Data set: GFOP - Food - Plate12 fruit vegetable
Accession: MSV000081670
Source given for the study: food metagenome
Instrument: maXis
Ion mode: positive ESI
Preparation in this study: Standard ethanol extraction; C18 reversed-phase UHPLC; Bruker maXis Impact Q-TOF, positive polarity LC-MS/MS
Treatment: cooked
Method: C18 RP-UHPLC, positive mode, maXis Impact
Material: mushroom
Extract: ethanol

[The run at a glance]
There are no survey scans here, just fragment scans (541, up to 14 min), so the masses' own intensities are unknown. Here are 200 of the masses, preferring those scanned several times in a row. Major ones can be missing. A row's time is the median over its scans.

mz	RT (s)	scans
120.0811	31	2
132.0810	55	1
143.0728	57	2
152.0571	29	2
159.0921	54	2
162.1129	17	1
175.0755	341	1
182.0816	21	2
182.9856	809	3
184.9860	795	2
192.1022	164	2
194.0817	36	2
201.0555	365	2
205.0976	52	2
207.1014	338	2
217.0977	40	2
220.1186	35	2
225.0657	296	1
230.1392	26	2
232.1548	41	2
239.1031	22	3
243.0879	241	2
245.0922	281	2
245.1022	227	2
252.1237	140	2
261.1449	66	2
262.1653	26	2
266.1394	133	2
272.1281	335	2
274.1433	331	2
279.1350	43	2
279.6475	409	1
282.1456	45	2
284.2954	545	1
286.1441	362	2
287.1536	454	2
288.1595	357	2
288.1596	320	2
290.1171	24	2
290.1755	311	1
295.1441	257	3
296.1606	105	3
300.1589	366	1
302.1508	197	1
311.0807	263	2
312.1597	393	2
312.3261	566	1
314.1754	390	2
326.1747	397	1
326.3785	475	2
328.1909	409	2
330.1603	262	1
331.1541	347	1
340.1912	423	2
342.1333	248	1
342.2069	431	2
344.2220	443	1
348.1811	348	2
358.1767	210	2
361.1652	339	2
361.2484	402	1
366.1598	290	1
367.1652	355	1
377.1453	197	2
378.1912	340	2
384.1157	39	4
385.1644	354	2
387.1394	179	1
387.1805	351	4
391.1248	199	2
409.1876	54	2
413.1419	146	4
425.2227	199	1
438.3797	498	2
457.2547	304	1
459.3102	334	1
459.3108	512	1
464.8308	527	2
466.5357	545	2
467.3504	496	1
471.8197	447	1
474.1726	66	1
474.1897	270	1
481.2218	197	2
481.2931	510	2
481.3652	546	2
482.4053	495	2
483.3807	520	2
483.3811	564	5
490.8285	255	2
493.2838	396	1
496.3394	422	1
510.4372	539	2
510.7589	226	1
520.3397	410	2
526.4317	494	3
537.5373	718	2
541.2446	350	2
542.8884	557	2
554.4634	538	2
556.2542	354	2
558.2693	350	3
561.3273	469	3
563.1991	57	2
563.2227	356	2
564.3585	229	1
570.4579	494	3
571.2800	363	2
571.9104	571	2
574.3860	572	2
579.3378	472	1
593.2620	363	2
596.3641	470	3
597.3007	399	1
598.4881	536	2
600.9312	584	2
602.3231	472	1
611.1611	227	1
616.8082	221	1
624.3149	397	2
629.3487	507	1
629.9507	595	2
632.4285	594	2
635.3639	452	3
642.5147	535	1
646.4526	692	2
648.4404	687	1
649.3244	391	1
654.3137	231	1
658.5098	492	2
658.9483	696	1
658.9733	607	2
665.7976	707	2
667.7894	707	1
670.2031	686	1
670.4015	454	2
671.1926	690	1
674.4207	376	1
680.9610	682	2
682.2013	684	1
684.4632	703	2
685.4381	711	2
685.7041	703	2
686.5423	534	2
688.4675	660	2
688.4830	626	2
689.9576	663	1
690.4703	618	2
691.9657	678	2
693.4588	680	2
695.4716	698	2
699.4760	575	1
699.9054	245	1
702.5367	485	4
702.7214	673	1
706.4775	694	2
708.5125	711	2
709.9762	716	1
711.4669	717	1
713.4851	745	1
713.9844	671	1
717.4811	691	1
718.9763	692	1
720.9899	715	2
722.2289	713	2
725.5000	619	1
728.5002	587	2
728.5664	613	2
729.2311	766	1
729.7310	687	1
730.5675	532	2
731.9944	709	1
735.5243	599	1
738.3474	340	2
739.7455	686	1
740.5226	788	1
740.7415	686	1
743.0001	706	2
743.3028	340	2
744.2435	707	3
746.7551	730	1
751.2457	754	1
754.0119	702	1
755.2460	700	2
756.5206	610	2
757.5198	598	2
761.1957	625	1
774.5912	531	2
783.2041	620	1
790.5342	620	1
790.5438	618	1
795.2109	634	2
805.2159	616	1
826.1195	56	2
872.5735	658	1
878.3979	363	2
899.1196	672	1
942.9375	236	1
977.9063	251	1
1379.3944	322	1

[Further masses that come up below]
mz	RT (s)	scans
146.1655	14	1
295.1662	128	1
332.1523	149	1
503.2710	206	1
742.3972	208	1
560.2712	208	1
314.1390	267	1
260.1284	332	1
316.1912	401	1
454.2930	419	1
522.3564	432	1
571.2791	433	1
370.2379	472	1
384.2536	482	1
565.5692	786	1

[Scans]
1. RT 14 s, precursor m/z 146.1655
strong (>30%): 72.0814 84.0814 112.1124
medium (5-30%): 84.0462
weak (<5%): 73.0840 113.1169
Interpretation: Level 2: spermidine | C7H19N3 | [M+H]+ | NCCCCNCCCN.
Assigned peaks:
- 72.0814 C4H10N+ (*CCCCN)

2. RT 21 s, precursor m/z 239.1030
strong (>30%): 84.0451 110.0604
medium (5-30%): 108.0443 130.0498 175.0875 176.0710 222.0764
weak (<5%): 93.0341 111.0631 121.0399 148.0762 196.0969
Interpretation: [M+H]+ of C11H14N2O4; a weak lead is gamma-Glutaminyl-4-hydroxybenzene, NC(CCC(=O)Nc1ccc(O)cc1)C(=O)O or something close to it. Likely class: Carboxylic acids and derivatives.
Possible structures for C11H14N2O4 [M+H]+ (probability):
- 42% gamma-Glutaminyl-4-hydroxybenzene, NC(CCC(=O)Nc1ccc(O)cc1)C(=O)O
- 7% 2-amino-5-(2-hydroxyanilino)-5-oxopentanoic acid, NC(CCC(=O)Nc1ccccc1O)C(=O)O
- 51% none of these
Assigned peaks:
- 222.0764 C11H12NO4+
- 176.0710 C10H10NO2+
- 175.0875 C10H11N2O+
- 130.0498 C5H8NO3+
- 110.0604 C6H8NO+
- 108.0443 C6H6NO+
- 84.0451 C4H6NO+

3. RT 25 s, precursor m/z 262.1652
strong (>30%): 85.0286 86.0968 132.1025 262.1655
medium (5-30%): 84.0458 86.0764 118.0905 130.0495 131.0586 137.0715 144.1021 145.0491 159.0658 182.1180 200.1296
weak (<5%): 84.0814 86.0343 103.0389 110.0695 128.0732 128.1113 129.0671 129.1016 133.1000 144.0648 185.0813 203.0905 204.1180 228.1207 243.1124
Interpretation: CAR 5:0;O, C12H23NO5, [M+H]+; acylcarnitine by its class-specific fragments. Only the carbons, unsaturation and extra oxygens of the chain are known.
Assigned peaks:
- 262.1655 C12H24NO5+ (precursor)
- 200.1296 C10H18NO3+
- 182.1180 C10H16NO2+
- 159.0658 C7H11O4+
- 145.0491 C6H9O4+
- 144.1021 C7H14NO2+
- 132.1025 C6H14NO2+
- 130.0495 C5H8NO3+
- 103.0389 C4H7O3+
- 86.0968 C5H12N+
- 85.0286 C4H5O2+
- 84.0814 C5H10N+

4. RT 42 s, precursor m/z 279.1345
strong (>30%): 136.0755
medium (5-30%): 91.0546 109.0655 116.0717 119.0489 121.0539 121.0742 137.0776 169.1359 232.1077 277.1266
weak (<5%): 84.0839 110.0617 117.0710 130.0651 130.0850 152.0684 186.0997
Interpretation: [M+H]+ of C14H18N2O4; a weak lead is tyrosyl-proline, NC(Cc1ccc(O)cc1)C(=O)N1CCCC1C(=O)O or something close to it. Likely class: Carboxylic acids and derivatives.
Assigned peaks:
- 136.0755 C8H10NO+
- 130.0651 C9H8N+
- 119.0489 C8H7O+
- 116.0717 C5H10NO2+
- 109.0655 C7H9O+
- 91.0546 C7H7+

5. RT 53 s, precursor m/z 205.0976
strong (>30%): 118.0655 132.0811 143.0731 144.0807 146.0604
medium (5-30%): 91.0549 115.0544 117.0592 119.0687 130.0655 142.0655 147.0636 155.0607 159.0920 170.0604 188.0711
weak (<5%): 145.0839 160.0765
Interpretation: C11H12N2O2, seen as [M+H]+. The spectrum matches Tryptophan, NC(Cc1c[nH]c2ccccc12)C(=O)O (MSI level 2). Isomers are not excluded.
Assigned peaks:
- 188.0711 C11H10NO2+
- 170.0604 C11H8NO+
- 159.0920 C10H11N2+ tryptophan immonium
- 146.0604 C9H8NO+
- 144.0807 C10H10N+
- 143.0731 C10H9N+•
- 142.0655 C10H8N+
- 132.0811 C9H10N+ (*Cc1c[nH]c2ccccc12)
- 130.0655 C9H8N+ indolylmethyl (quinolinium)
- 118.0655 C8H8N+ (*c1c[nH]c2ccccc12)
- 115.0544 C9H7+
- 91.0549 C7H7+

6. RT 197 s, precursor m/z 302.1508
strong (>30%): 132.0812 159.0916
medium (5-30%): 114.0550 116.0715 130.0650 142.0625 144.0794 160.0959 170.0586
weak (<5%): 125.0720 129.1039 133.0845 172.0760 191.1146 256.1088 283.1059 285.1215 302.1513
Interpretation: C16H19N3O3, [M+H]+: trp-pro or an isomer (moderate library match). NC(Cc1c[nH]c2ccccc12)C(=O)N1CCCC1C(=O)O. (Organic acids and derivatives > Carboxylic acids and derivatives).
Assigned peaks:
- 302.1513 C16H20N3O3+ (precursor)
- 159.0916 C10H11N2+
- 132.0812 C9H10N+

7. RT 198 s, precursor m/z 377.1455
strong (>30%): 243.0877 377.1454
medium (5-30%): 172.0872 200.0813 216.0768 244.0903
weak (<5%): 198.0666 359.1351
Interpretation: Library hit: Riboflavin; C17H20N4O6; [M+H]+; n1(CC(O)C(O)C(O)CO)c2nc(=O)[nH]c(=O)c-2nc2cc(C)c(C)cc21. A positional isomer or stereoisomer could give the same spectrum. Belongs to Organoheterocyclic compounds > Pteridines and derivatives.
Assigned peaks:
- 377.1454 C17H21N4O6+ (precursor)
- 359.1351 C17H19N4O5+
- 200.0813 C11H10N3O+
- 198.0666 C11H8N3O+
- 172.0872 C10H10N3+

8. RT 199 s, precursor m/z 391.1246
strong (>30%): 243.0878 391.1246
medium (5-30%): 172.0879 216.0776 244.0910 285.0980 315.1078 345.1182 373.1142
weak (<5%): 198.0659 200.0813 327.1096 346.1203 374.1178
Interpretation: Tentatively Cc1cc2nc3c(=O)[nH]c(=O)nc-3n(CC(O)C(O)C(O)C(=O)O)c2cc1C (C17H18N4O7, [M+H]+). Likely class: Pteridines and derivatives.
Possible structures for C17H18N4O7 [M+H]+ (probability):
- 65% Cc1cc2nc3c(=O)[nH]c(=O)nc-3n(CC(O)C(O)C(O)C(=O)O)c2cc1C
- 35% none of these
Assigned peaks:
- 391.1246 C17H19N4O7+ (precursor)
- 373.1142 C17H17N4O6+
- 345.1182 C16H17N4O5+
- 315.1078 C15H15N4O4+
- 216.0776 C11H10N3O2+
- 200.0813 C11H10N3O+
- 198.0659 C11H8N3O+
- 172.0879 C10H10N3+

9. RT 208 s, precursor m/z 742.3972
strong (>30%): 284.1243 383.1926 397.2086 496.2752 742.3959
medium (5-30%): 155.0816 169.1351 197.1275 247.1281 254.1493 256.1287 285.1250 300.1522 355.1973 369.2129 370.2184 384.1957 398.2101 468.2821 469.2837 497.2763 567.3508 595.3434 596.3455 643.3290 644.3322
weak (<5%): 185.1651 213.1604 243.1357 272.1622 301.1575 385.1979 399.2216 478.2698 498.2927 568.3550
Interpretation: [M+H]+ of C33H55N7O12; a weak lead is CCC(C)C(NC(=O)C(CCC(=O)O)NC(=O)CNC(=O)C1CCCN1C(=O)C(N)C(C)C)C(=O)NC(C(=O)NC(CCC(=O)O)C(=O)O)C(C)C or something close to it.
Assigned peaks:
- 742.3959 C33H56N7O12+ (precursor)
- 643.3290 C28H47N6O11+
- 300.1522 C8H22N5O7+
- 256.1287 C11H18N3O4+
- 254.1493 C12H20N3O3+
- 213.1604 C11H21N2O2+
- 197.1275 C8H15N5O+•
- 185.1651 C10H21N2O+
- 155.0816 C7H11N2O2+

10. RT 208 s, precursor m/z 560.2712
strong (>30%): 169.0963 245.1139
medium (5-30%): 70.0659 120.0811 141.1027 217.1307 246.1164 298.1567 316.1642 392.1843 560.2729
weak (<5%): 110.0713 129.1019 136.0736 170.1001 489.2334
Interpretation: [M+H]+ of C27H37N5O8; probably CC(N)C(=O)N1CCCC1C(=O)NC(Cc1ccccc1)C(=O)N1CCCC1C(=O)NC(CCC(=O)O)C(=O)O or a near isomer. Likely class: Polypeptides.
Assigned peaks:
- 560.2729 C27H38N5O8+ (precursor)
- 489.2334 C24H33N4O7+
- 245.1139 C10H17N2O5+
- 217.1307 C8H17N4O3+
- 169.0963 C6H11N5O+•
- 141.1027 C7H13N2O+
- 129.1019 C6H13N2O+
- 120.0811 C8H10N+
- 70.0659 C4H8N+

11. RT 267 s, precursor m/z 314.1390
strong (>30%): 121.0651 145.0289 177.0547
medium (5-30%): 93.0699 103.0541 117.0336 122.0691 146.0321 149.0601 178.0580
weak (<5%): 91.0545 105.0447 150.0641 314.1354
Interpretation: Neutral formula C18H19NO4 ([M+H]+); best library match feruloyltyramine, SMILES COc1cc(C=CC(=O)NCCc2ccc(O)cc2)ccc1O. Compound class: Phenols.
Assigned peaks:
- 177.0547 C10H9O3+ feruloyl acylium
- 149.0601 C9H9O2+ (*C=Cc1ccc(O)c(OC)c1)
- 145.0289 C9H5O2+
- 121.0651 C8H9O+ (*CCc1ccc(O)cc1)
- 117.0336 C8H5O+
- 103.0541 C8H7+
- 93.0699 C7H9+
- 91.0545 C7H7+ benzyl/tropylium

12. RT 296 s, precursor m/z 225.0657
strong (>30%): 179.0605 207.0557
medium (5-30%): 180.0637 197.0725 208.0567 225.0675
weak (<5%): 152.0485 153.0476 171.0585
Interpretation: Putatively phenazine-1-carboxylic acid (C13H8N2O2, [M+H]+): O=C(O)c1cccc2nc3ccccc3nc12 Stereochemistry is not determined. Belongs to Diazanaphthalenes.
Assigned peaks:
- 225.0675 C13H9N2O2+ (precursor)
- 207.0557 C13H7N2O+
- 179.0605 C12H7N2+

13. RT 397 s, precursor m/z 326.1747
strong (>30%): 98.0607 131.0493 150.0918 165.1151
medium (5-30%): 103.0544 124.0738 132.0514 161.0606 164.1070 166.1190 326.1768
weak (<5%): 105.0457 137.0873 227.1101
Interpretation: Tentatively O=C(C=CC=CCCC=Cc1ccc2c(c1)OCO2)N1CCCC1 (C20H23NO3, [M+H]+). Likely class: Benzodioxoles.
Possible structures for C20H23NO3 [M+H]+ (probability):
- 70% O=C(C=CC=CCCC=Cc1ccc2c(c1)OCO2)N1CCCC1
- 30% none of these
Assigned peaks:
- 326.1768 C20H24NO3+ (precursor)
- 165.1151 C10H15NO+•
- 164.1070 C10H14NO+
- 161.0606 C10H9O2+
- 150.0918 C9H12NO+
- 131.0493 C9H7O+
- 103.0544 C8H7+
- 98.0607 C5H8NO+

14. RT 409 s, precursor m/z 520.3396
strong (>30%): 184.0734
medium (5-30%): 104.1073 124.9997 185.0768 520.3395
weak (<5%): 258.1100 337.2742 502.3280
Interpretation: Lipid: LPC 18:2 (C26H50NO7P, [M+H]+).
Assigned peaks:
- 520.3395 C26H51NO7P+ (precursor)
- 502.3280 C26H49NO6P+
- 337.2742 C21H37O3+
- 184.0734 C5H15NO4P+
- 124.9997 C2H6O4P+
- 104.1073 C5H14NO+

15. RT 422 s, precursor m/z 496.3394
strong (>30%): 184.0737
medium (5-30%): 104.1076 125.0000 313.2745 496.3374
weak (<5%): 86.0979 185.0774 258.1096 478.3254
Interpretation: Level 3: LPC 16:0 | C24H50NO7P | [M+H]+.
Assigned peaks:
- 496.3374 C24H51NO7P+ (precursor)
- 313.2745 C19H37O3+
- 184.0737 C5H15NO4P+
- 125.0000 C2H6O4P+
- 104.1076 C5H14NO+

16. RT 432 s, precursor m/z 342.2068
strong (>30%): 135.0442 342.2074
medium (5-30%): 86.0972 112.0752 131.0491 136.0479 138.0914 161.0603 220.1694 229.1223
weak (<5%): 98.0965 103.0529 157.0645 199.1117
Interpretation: [M+H]+ of Pipernonaline (C21H27NO3); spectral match. O=C(C=CCCCCC=Cc1ccc2c(c1)OCO2)N1CCCCC1. (Organoheterocyclic compounds / Benzodioxoles).
Assigned peaks:
- 342.2074 C21H28NO3+ (precursor)
- 229.1223 C15H17O2+ (*C=CCCCCC=Cc1ccc2c(c1)OCO2)
- 220.1694 C14H22NO+ (*C=CCCCCC=CC(=O)N1CCCCC1)
- 199.1117 C14H15O+
- 161.0603 C10H9O2+ (*CC=Cc1ccc2c(c1)OCO2)
- 157.0645 C11H9O+
- 138.0914 C8H12NO+ (*C=CC(=O)N1CCCCC1)
- 135.0442 C8H7O2+
- 131.0491 C9H7O+
- 112.0752 C6H10NO+ (*C(=O)N1CCCCC1)
- 98.0965 C6H12N+
- 86.0972 C5H12N+ (*N1CCCCC1)

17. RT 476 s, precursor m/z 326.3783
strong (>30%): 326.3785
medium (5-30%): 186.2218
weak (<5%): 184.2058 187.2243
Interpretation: Didecyl-dimethylammonium, CCCCCCCCCC[N+](C)(C)CCCCCCCCCC or a close isomer (C22H48N, [M]+). Likely class: Organonitrogen compounds.
Assigned peaks:
- 326.3785 C22H48N+ (precursor)
- 186.2218 C12H28N+
- 184.2058 C12H26N+

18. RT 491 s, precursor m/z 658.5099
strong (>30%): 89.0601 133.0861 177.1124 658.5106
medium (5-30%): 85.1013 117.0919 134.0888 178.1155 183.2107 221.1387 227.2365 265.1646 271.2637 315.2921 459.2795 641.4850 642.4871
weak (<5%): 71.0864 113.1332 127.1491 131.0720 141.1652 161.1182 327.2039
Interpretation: [M+NH4]+ of C33H68O11; a weak lead is C13-Alcohol-10-ethoxylate, CCCCCCCCCCCCCOCCOCCOCCOCCOCCOCCOCCOCCOCCOCCO or something close to it. Likely class: Organooxygen compounds.
Possible structures for C33H68O11 [M+NH4]+ (probability):
- 40% C13-Alcohol-10-ethoxylate, CCCCCCCCCCCCCOCCOCCOCCOCCOCCOCCOCCOCCOCCOCCO
- 7% CC(C)CCCCCCCCCCOCCOCCOCCOCCOCCOCCOCCOCCOCCOCCO
- 53% none of these
Assigned peaks:
- 658.5106 C33H72NO11+ (precursor)
- 641.4850 C33H69O11+
- 459.2795 C20H43O11+
- 271.2637 C17H35O2+
- 265.1646 C12H25O6+
- 227.2365 C15H31O+
- 221.1387 C10H21O5+
- 183.2107 C13H27+
- 177.1124 C8H17O4+
- 161.1182 C8H17O3+
- 133.0861 C6H13O3+
- 117.0919 C6H13O2+
- 113.1332 C8H17+
- 89.0601 C4H9O2+
- 85.1013 C6H13+
- 71.0864 C5H11+

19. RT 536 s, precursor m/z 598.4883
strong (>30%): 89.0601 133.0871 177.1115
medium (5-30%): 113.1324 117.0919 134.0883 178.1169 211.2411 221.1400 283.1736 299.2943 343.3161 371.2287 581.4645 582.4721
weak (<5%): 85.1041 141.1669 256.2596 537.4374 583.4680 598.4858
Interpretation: [M+NH4]+ of C31H64O9; a weak lead is CCCCCCCCCCCCCCCOCCOCCOCCOCCOCCOCCOCCOCCO or something close to it. Likely class: Organooxygen compounds.
Possible structures for C31H64O9 [M+NH4]+ (probability):
- 41% CCCCCCCCCCCCCCCOCCOCCOCCOCCOCCOCCOCCOCCO
- 59% none of these
Assigned peaks:
- 598.4858 C31H68NO9+ (precursor)
- 581.4645 C31H65O9+
- 537.4374 C29H61O8+
- 371.2287 C16H35O9+
- 299.2943 C19H39O2+
- 211.2411 C15H31+
- 117.0919 C6H13O2+
- 113.1324 C8H17+

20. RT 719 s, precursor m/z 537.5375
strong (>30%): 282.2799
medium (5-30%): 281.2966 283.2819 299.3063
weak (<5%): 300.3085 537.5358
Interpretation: [M+H]+ of C34H68N2O2; a weak lead is N-[2-(hexadecanoylamino)ethyl]hexadecanamide, CCCCCCCCCCCCCCCC(=O)NCCNC(=O)CCCCCCCCCCCCCCC or something close to it. Likely class: Fatty Acyls.
Assigned peaks:
- 537.5358 C34H69N2O2+ (precursor)
- 299.3063 C18H39N2O+
- 282.2799 C18H36NO+
- 281.2966 C18H37N2+

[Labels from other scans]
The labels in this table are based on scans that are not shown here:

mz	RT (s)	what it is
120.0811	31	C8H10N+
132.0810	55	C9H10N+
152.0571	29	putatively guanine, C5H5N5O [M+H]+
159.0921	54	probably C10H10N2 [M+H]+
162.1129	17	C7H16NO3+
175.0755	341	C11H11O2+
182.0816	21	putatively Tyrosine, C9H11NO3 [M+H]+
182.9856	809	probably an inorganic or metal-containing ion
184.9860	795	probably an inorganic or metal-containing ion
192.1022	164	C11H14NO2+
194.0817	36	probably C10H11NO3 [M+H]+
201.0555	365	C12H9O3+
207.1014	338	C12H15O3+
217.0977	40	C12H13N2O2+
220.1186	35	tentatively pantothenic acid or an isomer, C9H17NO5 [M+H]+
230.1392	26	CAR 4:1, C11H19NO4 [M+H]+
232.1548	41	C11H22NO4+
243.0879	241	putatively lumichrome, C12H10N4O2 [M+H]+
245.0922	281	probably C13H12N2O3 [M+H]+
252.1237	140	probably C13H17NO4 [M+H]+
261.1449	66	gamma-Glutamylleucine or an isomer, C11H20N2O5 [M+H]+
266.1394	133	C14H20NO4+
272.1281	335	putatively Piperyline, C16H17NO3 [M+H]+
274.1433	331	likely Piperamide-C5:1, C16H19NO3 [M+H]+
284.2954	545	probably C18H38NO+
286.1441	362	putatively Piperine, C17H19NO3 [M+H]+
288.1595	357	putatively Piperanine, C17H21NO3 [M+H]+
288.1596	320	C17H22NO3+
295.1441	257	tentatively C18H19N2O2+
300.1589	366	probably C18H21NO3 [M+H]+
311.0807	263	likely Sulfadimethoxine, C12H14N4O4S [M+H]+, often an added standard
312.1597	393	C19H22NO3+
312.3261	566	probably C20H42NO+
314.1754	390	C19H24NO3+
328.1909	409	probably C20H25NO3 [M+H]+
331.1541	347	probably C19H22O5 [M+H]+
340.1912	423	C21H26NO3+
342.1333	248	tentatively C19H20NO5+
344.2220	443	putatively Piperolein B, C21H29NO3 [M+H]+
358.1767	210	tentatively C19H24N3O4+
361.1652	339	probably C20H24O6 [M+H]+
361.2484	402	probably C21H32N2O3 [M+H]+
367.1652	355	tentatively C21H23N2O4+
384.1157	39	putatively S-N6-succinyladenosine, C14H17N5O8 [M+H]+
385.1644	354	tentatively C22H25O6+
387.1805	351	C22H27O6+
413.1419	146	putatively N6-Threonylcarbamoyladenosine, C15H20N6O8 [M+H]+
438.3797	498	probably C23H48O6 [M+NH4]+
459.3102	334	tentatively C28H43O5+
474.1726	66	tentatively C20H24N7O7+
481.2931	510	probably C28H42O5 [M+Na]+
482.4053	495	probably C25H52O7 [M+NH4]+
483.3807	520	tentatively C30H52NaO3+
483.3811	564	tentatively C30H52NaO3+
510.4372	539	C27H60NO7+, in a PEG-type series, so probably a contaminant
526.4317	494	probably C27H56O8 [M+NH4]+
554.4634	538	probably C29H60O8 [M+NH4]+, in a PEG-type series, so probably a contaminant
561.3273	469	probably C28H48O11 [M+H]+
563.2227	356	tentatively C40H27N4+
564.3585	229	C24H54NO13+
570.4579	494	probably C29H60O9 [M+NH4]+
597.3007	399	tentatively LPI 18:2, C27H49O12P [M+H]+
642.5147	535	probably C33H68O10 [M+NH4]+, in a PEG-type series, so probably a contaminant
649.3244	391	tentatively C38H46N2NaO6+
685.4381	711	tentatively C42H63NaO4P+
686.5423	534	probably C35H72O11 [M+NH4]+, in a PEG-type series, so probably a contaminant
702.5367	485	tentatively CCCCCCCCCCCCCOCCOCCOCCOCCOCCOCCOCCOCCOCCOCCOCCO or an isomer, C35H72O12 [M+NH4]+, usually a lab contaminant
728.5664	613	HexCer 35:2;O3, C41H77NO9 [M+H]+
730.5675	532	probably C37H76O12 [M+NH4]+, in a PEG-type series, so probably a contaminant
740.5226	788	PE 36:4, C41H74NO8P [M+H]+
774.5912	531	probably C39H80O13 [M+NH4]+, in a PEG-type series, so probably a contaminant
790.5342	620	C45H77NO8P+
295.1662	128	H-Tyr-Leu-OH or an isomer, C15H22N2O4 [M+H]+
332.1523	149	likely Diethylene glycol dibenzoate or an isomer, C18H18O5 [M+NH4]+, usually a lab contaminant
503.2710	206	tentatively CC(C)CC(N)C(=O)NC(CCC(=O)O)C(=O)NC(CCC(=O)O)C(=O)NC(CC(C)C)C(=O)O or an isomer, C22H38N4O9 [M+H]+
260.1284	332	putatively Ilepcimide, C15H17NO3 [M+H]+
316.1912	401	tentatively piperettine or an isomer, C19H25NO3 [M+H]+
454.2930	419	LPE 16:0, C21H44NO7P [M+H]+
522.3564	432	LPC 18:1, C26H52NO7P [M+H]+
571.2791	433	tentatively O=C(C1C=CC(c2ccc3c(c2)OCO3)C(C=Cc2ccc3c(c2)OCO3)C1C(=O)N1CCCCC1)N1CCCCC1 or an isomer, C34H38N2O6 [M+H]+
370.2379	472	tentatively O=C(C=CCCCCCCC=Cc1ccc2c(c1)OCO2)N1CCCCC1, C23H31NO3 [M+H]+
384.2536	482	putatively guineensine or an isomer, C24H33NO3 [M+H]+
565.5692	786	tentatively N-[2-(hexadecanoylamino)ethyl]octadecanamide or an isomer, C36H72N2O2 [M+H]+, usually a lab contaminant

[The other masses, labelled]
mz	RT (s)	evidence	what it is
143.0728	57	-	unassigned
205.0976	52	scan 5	putatively Tryptophan, C11H12N2O2 [M+H]+
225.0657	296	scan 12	putatively phenazine-1-carboxylic acid, C13H8N2O2 [M+H]+
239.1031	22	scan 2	tentatively gamma-Glutaminyl-4-hydroxybenzene or an isomer, C11H14N2O4 [M+H]+
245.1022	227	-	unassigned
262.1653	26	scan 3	CAR 5:0;O, C12H23NO5 [M+H]+
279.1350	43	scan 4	tentatively tyrosyl-proline or an isomer, C14H18N2O4 [M+H]+
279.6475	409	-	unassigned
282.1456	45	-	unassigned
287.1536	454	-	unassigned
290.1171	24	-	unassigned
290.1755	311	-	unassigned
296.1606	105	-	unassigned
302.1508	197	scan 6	tentatively trp-pro or an isomer, C16H19N3O3 [M+H]+
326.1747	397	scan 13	tentatively O=C(C=CC=CCCC=Cc1ccc2c(c1)OCO2)N1CCCC1, C20H23NO3 [M+H]+
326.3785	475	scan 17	Didecyl-dimethylammonium or an isomer, C22H48N [M]+, usually a lab contaminant
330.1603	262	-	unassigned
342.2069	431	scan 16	putatively Pipernonaline, C21H27NO3 [M+H]+
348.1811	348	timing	probably [M+NH4]+ of the molecule that gives 331.1541 (C19H22O5)
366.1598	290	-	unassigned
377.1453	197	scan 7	putatively Riboflavin, C17H20N4O6 [M+H]+
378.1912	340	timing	probably [M+NH4]+ of the molecule that gives 361.1652 (C20H24O6)
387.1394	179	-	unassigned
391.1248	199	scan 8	tentatively Cc1cc2nc3c(=O)[nH]c(=O)nc-3n(CC(O)C(O)C(O)C(=O)O)c2cc1C, C17H18N4O7 [M+H]+
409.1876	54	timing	probably [2M+H]+ of the molecule that gives 205.0976 (putatively Tryptophan)
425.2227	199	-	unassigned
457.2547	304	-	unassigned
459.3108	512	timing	probably [M+H]+ of the molecule that gives 481.2931 (C28H42O5)
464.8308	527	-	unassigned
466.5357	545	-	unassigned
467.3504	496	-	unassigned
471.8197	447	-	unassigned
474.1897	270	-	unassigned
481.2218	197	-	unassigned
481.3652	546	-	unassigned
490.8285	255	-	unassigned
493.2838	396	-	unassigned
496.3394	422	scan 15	LPC 16:0, C24H50NO7P [M+H]+
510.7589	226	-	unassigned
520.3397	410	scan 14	LPC 18:2, C26H50NO7P [M+H]+
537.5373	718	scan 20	tentatively N-[2-(hexadecanoylamino)ethyl]hexadecanamide or an isomer, C34H68N2O2 [M+H]+, usually a lab contaminant
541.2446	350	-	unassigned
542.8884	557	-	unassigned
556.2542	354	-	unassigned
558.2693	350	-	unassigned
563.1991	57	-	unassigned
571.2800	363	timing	probably [2M+H]+ of the molecule that gives 286.1441 (putatively Piperine)
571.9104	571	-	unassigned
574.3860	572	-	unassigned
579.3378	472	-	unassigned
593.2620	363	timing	probably [2M+Na]+ of the molecule that gives 286.1441 (putatively Piperine)
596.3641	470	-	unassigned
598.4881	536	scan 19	tentatively CCCCCCCCCCCCCCCOCCOCCOCCOCCOCCOCCOCCOCCO or an isomer, C31H64O9 [M+NH4]+, usually a lab contaminant
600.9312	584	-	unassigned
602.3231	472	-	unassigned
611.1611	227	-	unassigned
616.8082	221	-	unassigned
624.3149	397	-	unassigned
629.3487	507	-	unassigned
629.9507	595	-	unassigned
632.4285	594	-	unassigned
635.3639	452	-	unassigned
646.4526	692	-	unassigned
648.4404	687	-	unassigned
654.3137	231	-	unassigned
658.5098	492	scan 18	tentatively C13-Alcohol-10-ethoxylate or an isomer, C33H68O11 [M+NH4]+, usually a lab contaminant
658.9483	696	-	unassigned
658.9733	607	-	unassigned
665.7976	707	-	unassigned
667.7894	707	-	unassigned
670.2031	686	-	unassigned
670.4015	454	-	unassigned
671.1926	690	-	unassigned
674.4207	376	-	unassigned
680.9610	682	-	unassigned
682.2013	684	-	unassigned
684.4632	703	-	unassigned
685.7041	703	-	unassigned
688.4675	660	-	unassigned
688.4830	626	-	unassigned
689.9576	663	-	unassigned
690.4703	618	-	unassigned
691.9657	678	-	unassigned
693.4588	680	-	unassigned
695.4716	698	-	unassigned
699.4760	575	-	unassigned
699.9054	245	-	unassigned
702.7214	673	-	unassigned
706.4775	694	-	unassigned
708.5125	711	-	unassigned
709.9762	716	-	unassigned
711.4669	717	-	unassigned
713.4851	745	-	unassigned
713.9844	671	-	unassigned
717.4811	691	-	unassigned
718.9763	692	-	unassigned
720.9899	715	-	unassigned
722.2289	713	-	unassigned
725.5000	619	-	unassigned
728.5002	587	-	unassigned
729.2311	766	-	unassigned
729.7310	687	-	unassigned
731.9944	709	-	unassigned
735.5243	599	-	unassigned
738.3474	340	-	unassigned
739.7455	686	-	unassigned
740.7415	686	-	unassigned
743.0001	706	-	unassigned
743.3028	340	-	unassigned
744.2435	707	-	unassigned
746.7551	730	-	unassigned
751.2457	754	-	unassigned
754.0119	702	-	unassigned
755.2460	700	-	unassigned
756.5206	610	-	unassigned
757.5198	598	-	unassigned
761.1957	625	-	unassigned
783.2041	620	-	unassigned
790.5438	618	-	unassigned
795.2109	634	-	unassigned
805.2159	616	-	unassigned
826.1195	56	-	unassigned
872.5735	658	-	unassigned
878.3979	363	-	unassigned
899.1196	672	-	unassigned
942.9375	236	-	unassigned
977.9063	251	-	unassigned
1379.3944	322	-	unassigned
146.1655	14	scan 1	putatively spermidine, C7H19N3 [M+H]+
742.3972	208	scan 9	tentatively CCC(C)C(NC(=O)C(CCC(=O)O)NC(=O)CNC(=O)C1CCCN1C(=O)C(N)C(C)C)C(=O)NC(C(=O)NC(CCC(=O)O)C(=O)O)C(C)C or an isomer, C33H55N7O12 [M+H]+
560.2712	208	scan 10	likely CC(N)C(=O)N1CCCC1C(=O)NC(Cc1ccccc1)C(=O)N1CCCC1C(=O)NC(CCC(=O)O)C(=O)O or an isomer, C27H37N5O8 [M+H]+
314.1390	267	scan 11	putatively feruloyltyramine, C18H19NO4 [M+H]+

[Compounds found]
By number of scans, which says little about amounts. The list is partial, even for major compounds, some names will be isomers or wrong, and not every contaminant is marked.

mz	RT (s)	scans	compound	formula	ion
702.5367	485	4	tentatively CCCCCCCCCCCCCOCCOCCOCCOCCOCCOCCOCCOCCOCCOCCOCCO or an isomer, usually a lab contaminant	C35H72O12	[M+NH4]+
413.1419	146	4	putatively N6-Threonylcarbamoyladenosine	C15H20N6O8	[M+H]+
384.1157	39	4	putatively S-N6-succinyladenosine	C14H17N5O8	[M+H]+
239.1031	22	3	tentatively gamma-Glutaminyl-4-hydroxybenzene or an isomer	C11H14N2O4	[M+H]+
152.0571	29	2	putatively guanine	C5H5N5O	[M+H]+
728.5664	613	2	HexCer 35:2;O3	C41H77NO9	[M+H]+
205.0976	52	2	putatively Tryptophan	C11H12N2O2	[M+H]+
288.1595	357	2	putatively Piperanine	C17H21NO3	[M+H]+
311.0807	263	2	likely Sulfadimethoxine, often an added standard	C12H14N4O4S	[M+H]+
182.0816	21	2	putatively Tyrosine	C9H11NO3	[M+H]+
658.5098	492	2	tentatively C13-Alcohol-10-ethoxylate or an isomer, usually a lab contaminant	C33H68O11	[M+NH4]+
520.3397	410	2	LPC 18:2	C26H50NO7P	[M+H]+
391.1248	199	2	tentatively Cc1cc2nc3c(=O)[nH]c(=O)nc-3n(CC(O)C(O)C(O)C(=O)O)c2cc1C	C17H18N4O7	[M+H]+
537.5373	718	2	tentatively N-[2-(hexadecanoylamino)ethyl]hexadecanamide or an isomer, usually a lab contaminant	C34H68N2O2	[M+H]+
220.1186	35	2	tentatively pantothenic acid or an isomer	C9H17NO5	[M+H]+
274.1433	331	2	likely Piperamide-C5:1	C16H19NO3	[M+H]+
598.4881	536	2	tentatively CCCCCCCCCCCCCCCOCCOCCOCCOCCOCCOCCOCCOCCO or an isomer, usually a lab contaminant	C31H64O9	[M+NH4]+
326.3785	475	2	Didecyl-dimethylammonium or an isomer, usually a lab contaminant	C22H48N	[M]+
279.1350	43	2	tentatively tyrosyl-proline or an isomer	C14H18N2O4	[M+H]+
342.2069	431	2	putatively Pipernonaline	C21H27NO3	[M+H]+
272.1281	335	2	putatively Piperyline	C16H17NO3	[M+H]+
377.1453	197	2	putatively Riboflavin	C17H20N4O6	[M+H]+
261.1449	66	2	gamma-Glutamylleucine or an isomer	C11H20N2O5	[M+H]+
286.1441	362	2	putatively Piperine	C17H19NO3	[M+H]+
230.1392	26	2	CAR 4:1	C11H19NO4	[M+H]+
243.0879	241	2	putatively lumichrome	C12H10N4O2	[M+H]+
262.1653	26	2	CAR 5:0;O	C12H23NO5	[M+H]+
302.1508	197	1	tentatively trp-pro or an isomer	C16H19N3O3	[M+H]+
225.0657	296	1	putatively phenazine-1-carboxylic acid	C13H8N2O2	[M+H]+
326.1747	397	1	tentatively O=C(C=CC=CCCC=Cc1ccc2c(c1)OCO2)N1CCCC1	C20H23NO3	[M+H]+
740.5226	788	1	PE 36:4	C41H74NO8P	[M+H]+
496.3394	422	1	LPC 16:0	C24H50NO7P	[M+H]+
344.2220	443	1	putatively Piperolein B	C21H29NO3	[M+H]+
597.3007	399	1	tentatively LPI 18:2	C27H49O12P	[M+H]+
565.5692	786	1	tentatively N-[2-(hexadecanoylamino)ethyl]octadecanamide or an isomer, usually a lab contaminant	C36H72N2O2	[M+H]+
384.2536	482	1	putatively guineensine or an isomer	C24H33NO3	[M+H]+
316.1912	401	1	tentatively piperettine or an isomer	C19H25NO3	[M+H]+
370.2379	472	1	tentatively O=C(C=CCCCCCCC=Cc1ccc2c(c1)OCO2)N1CCCCC1	C23H31NO3	[M+H]+
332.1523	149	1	likely Diethylene glycol dibenzoate or an isomer, usually a lab contaminant	C18H18O5	[M+NH4]+
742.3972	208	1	tentatively CCC(C)C(NC(=O)C(CCC(=O)O)NC(=O)CNC(=O)C1CCCN1C(=O)C(N)C(C)C)C(=O)NC(C(=O)NC(CCC(=O)O)C(=O)O)C(C)C or an isomer	C33H55N7O12	[M+H]+
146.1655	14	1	putatively spermidine	C7H19N3	[M+H]+
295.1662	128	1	H-Tyr-Leu-OH or an isomer	C15H22N2O4	[M+H]+
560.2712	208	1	likely CC(N)C(=O)N1CCCC1C(=O)NC(Cc1ccccc1)C(=O)N1CCCC1C(=O)NC(CCC(=O)O)C(=O)O or an isomer	C27H37N5O8	[M+H]+
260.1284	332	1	putatively Ilepcimide	C15H17NO3	[M+H]+
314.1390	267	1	putatively feruloyltyramine	C18H19NO4	[M+H]+
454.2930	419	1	LPE 16:0	C21H44NO7P	[M+H]+
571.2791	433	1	tentatively O=C(C1C=CC(c2ccc3c(c2)OCO3)C(C=Cc2ccc3c(c2)OCO3)C1C(=O)N1CCCCC1)N1CCCCC1 or an isomer	C34H38N2O6	[M+H]+
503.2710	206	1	tentatively CC(C)CC(N)C(=O)NC(CCC(=O)O)C(=O)NC(CCC(=O)O)C(=O)NC(CC(C)C)C(=O)O or an isomer	C22H38N4O9	[M+H]+
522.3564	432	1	LPC 18:1	C26H52NO7P	[M+H]+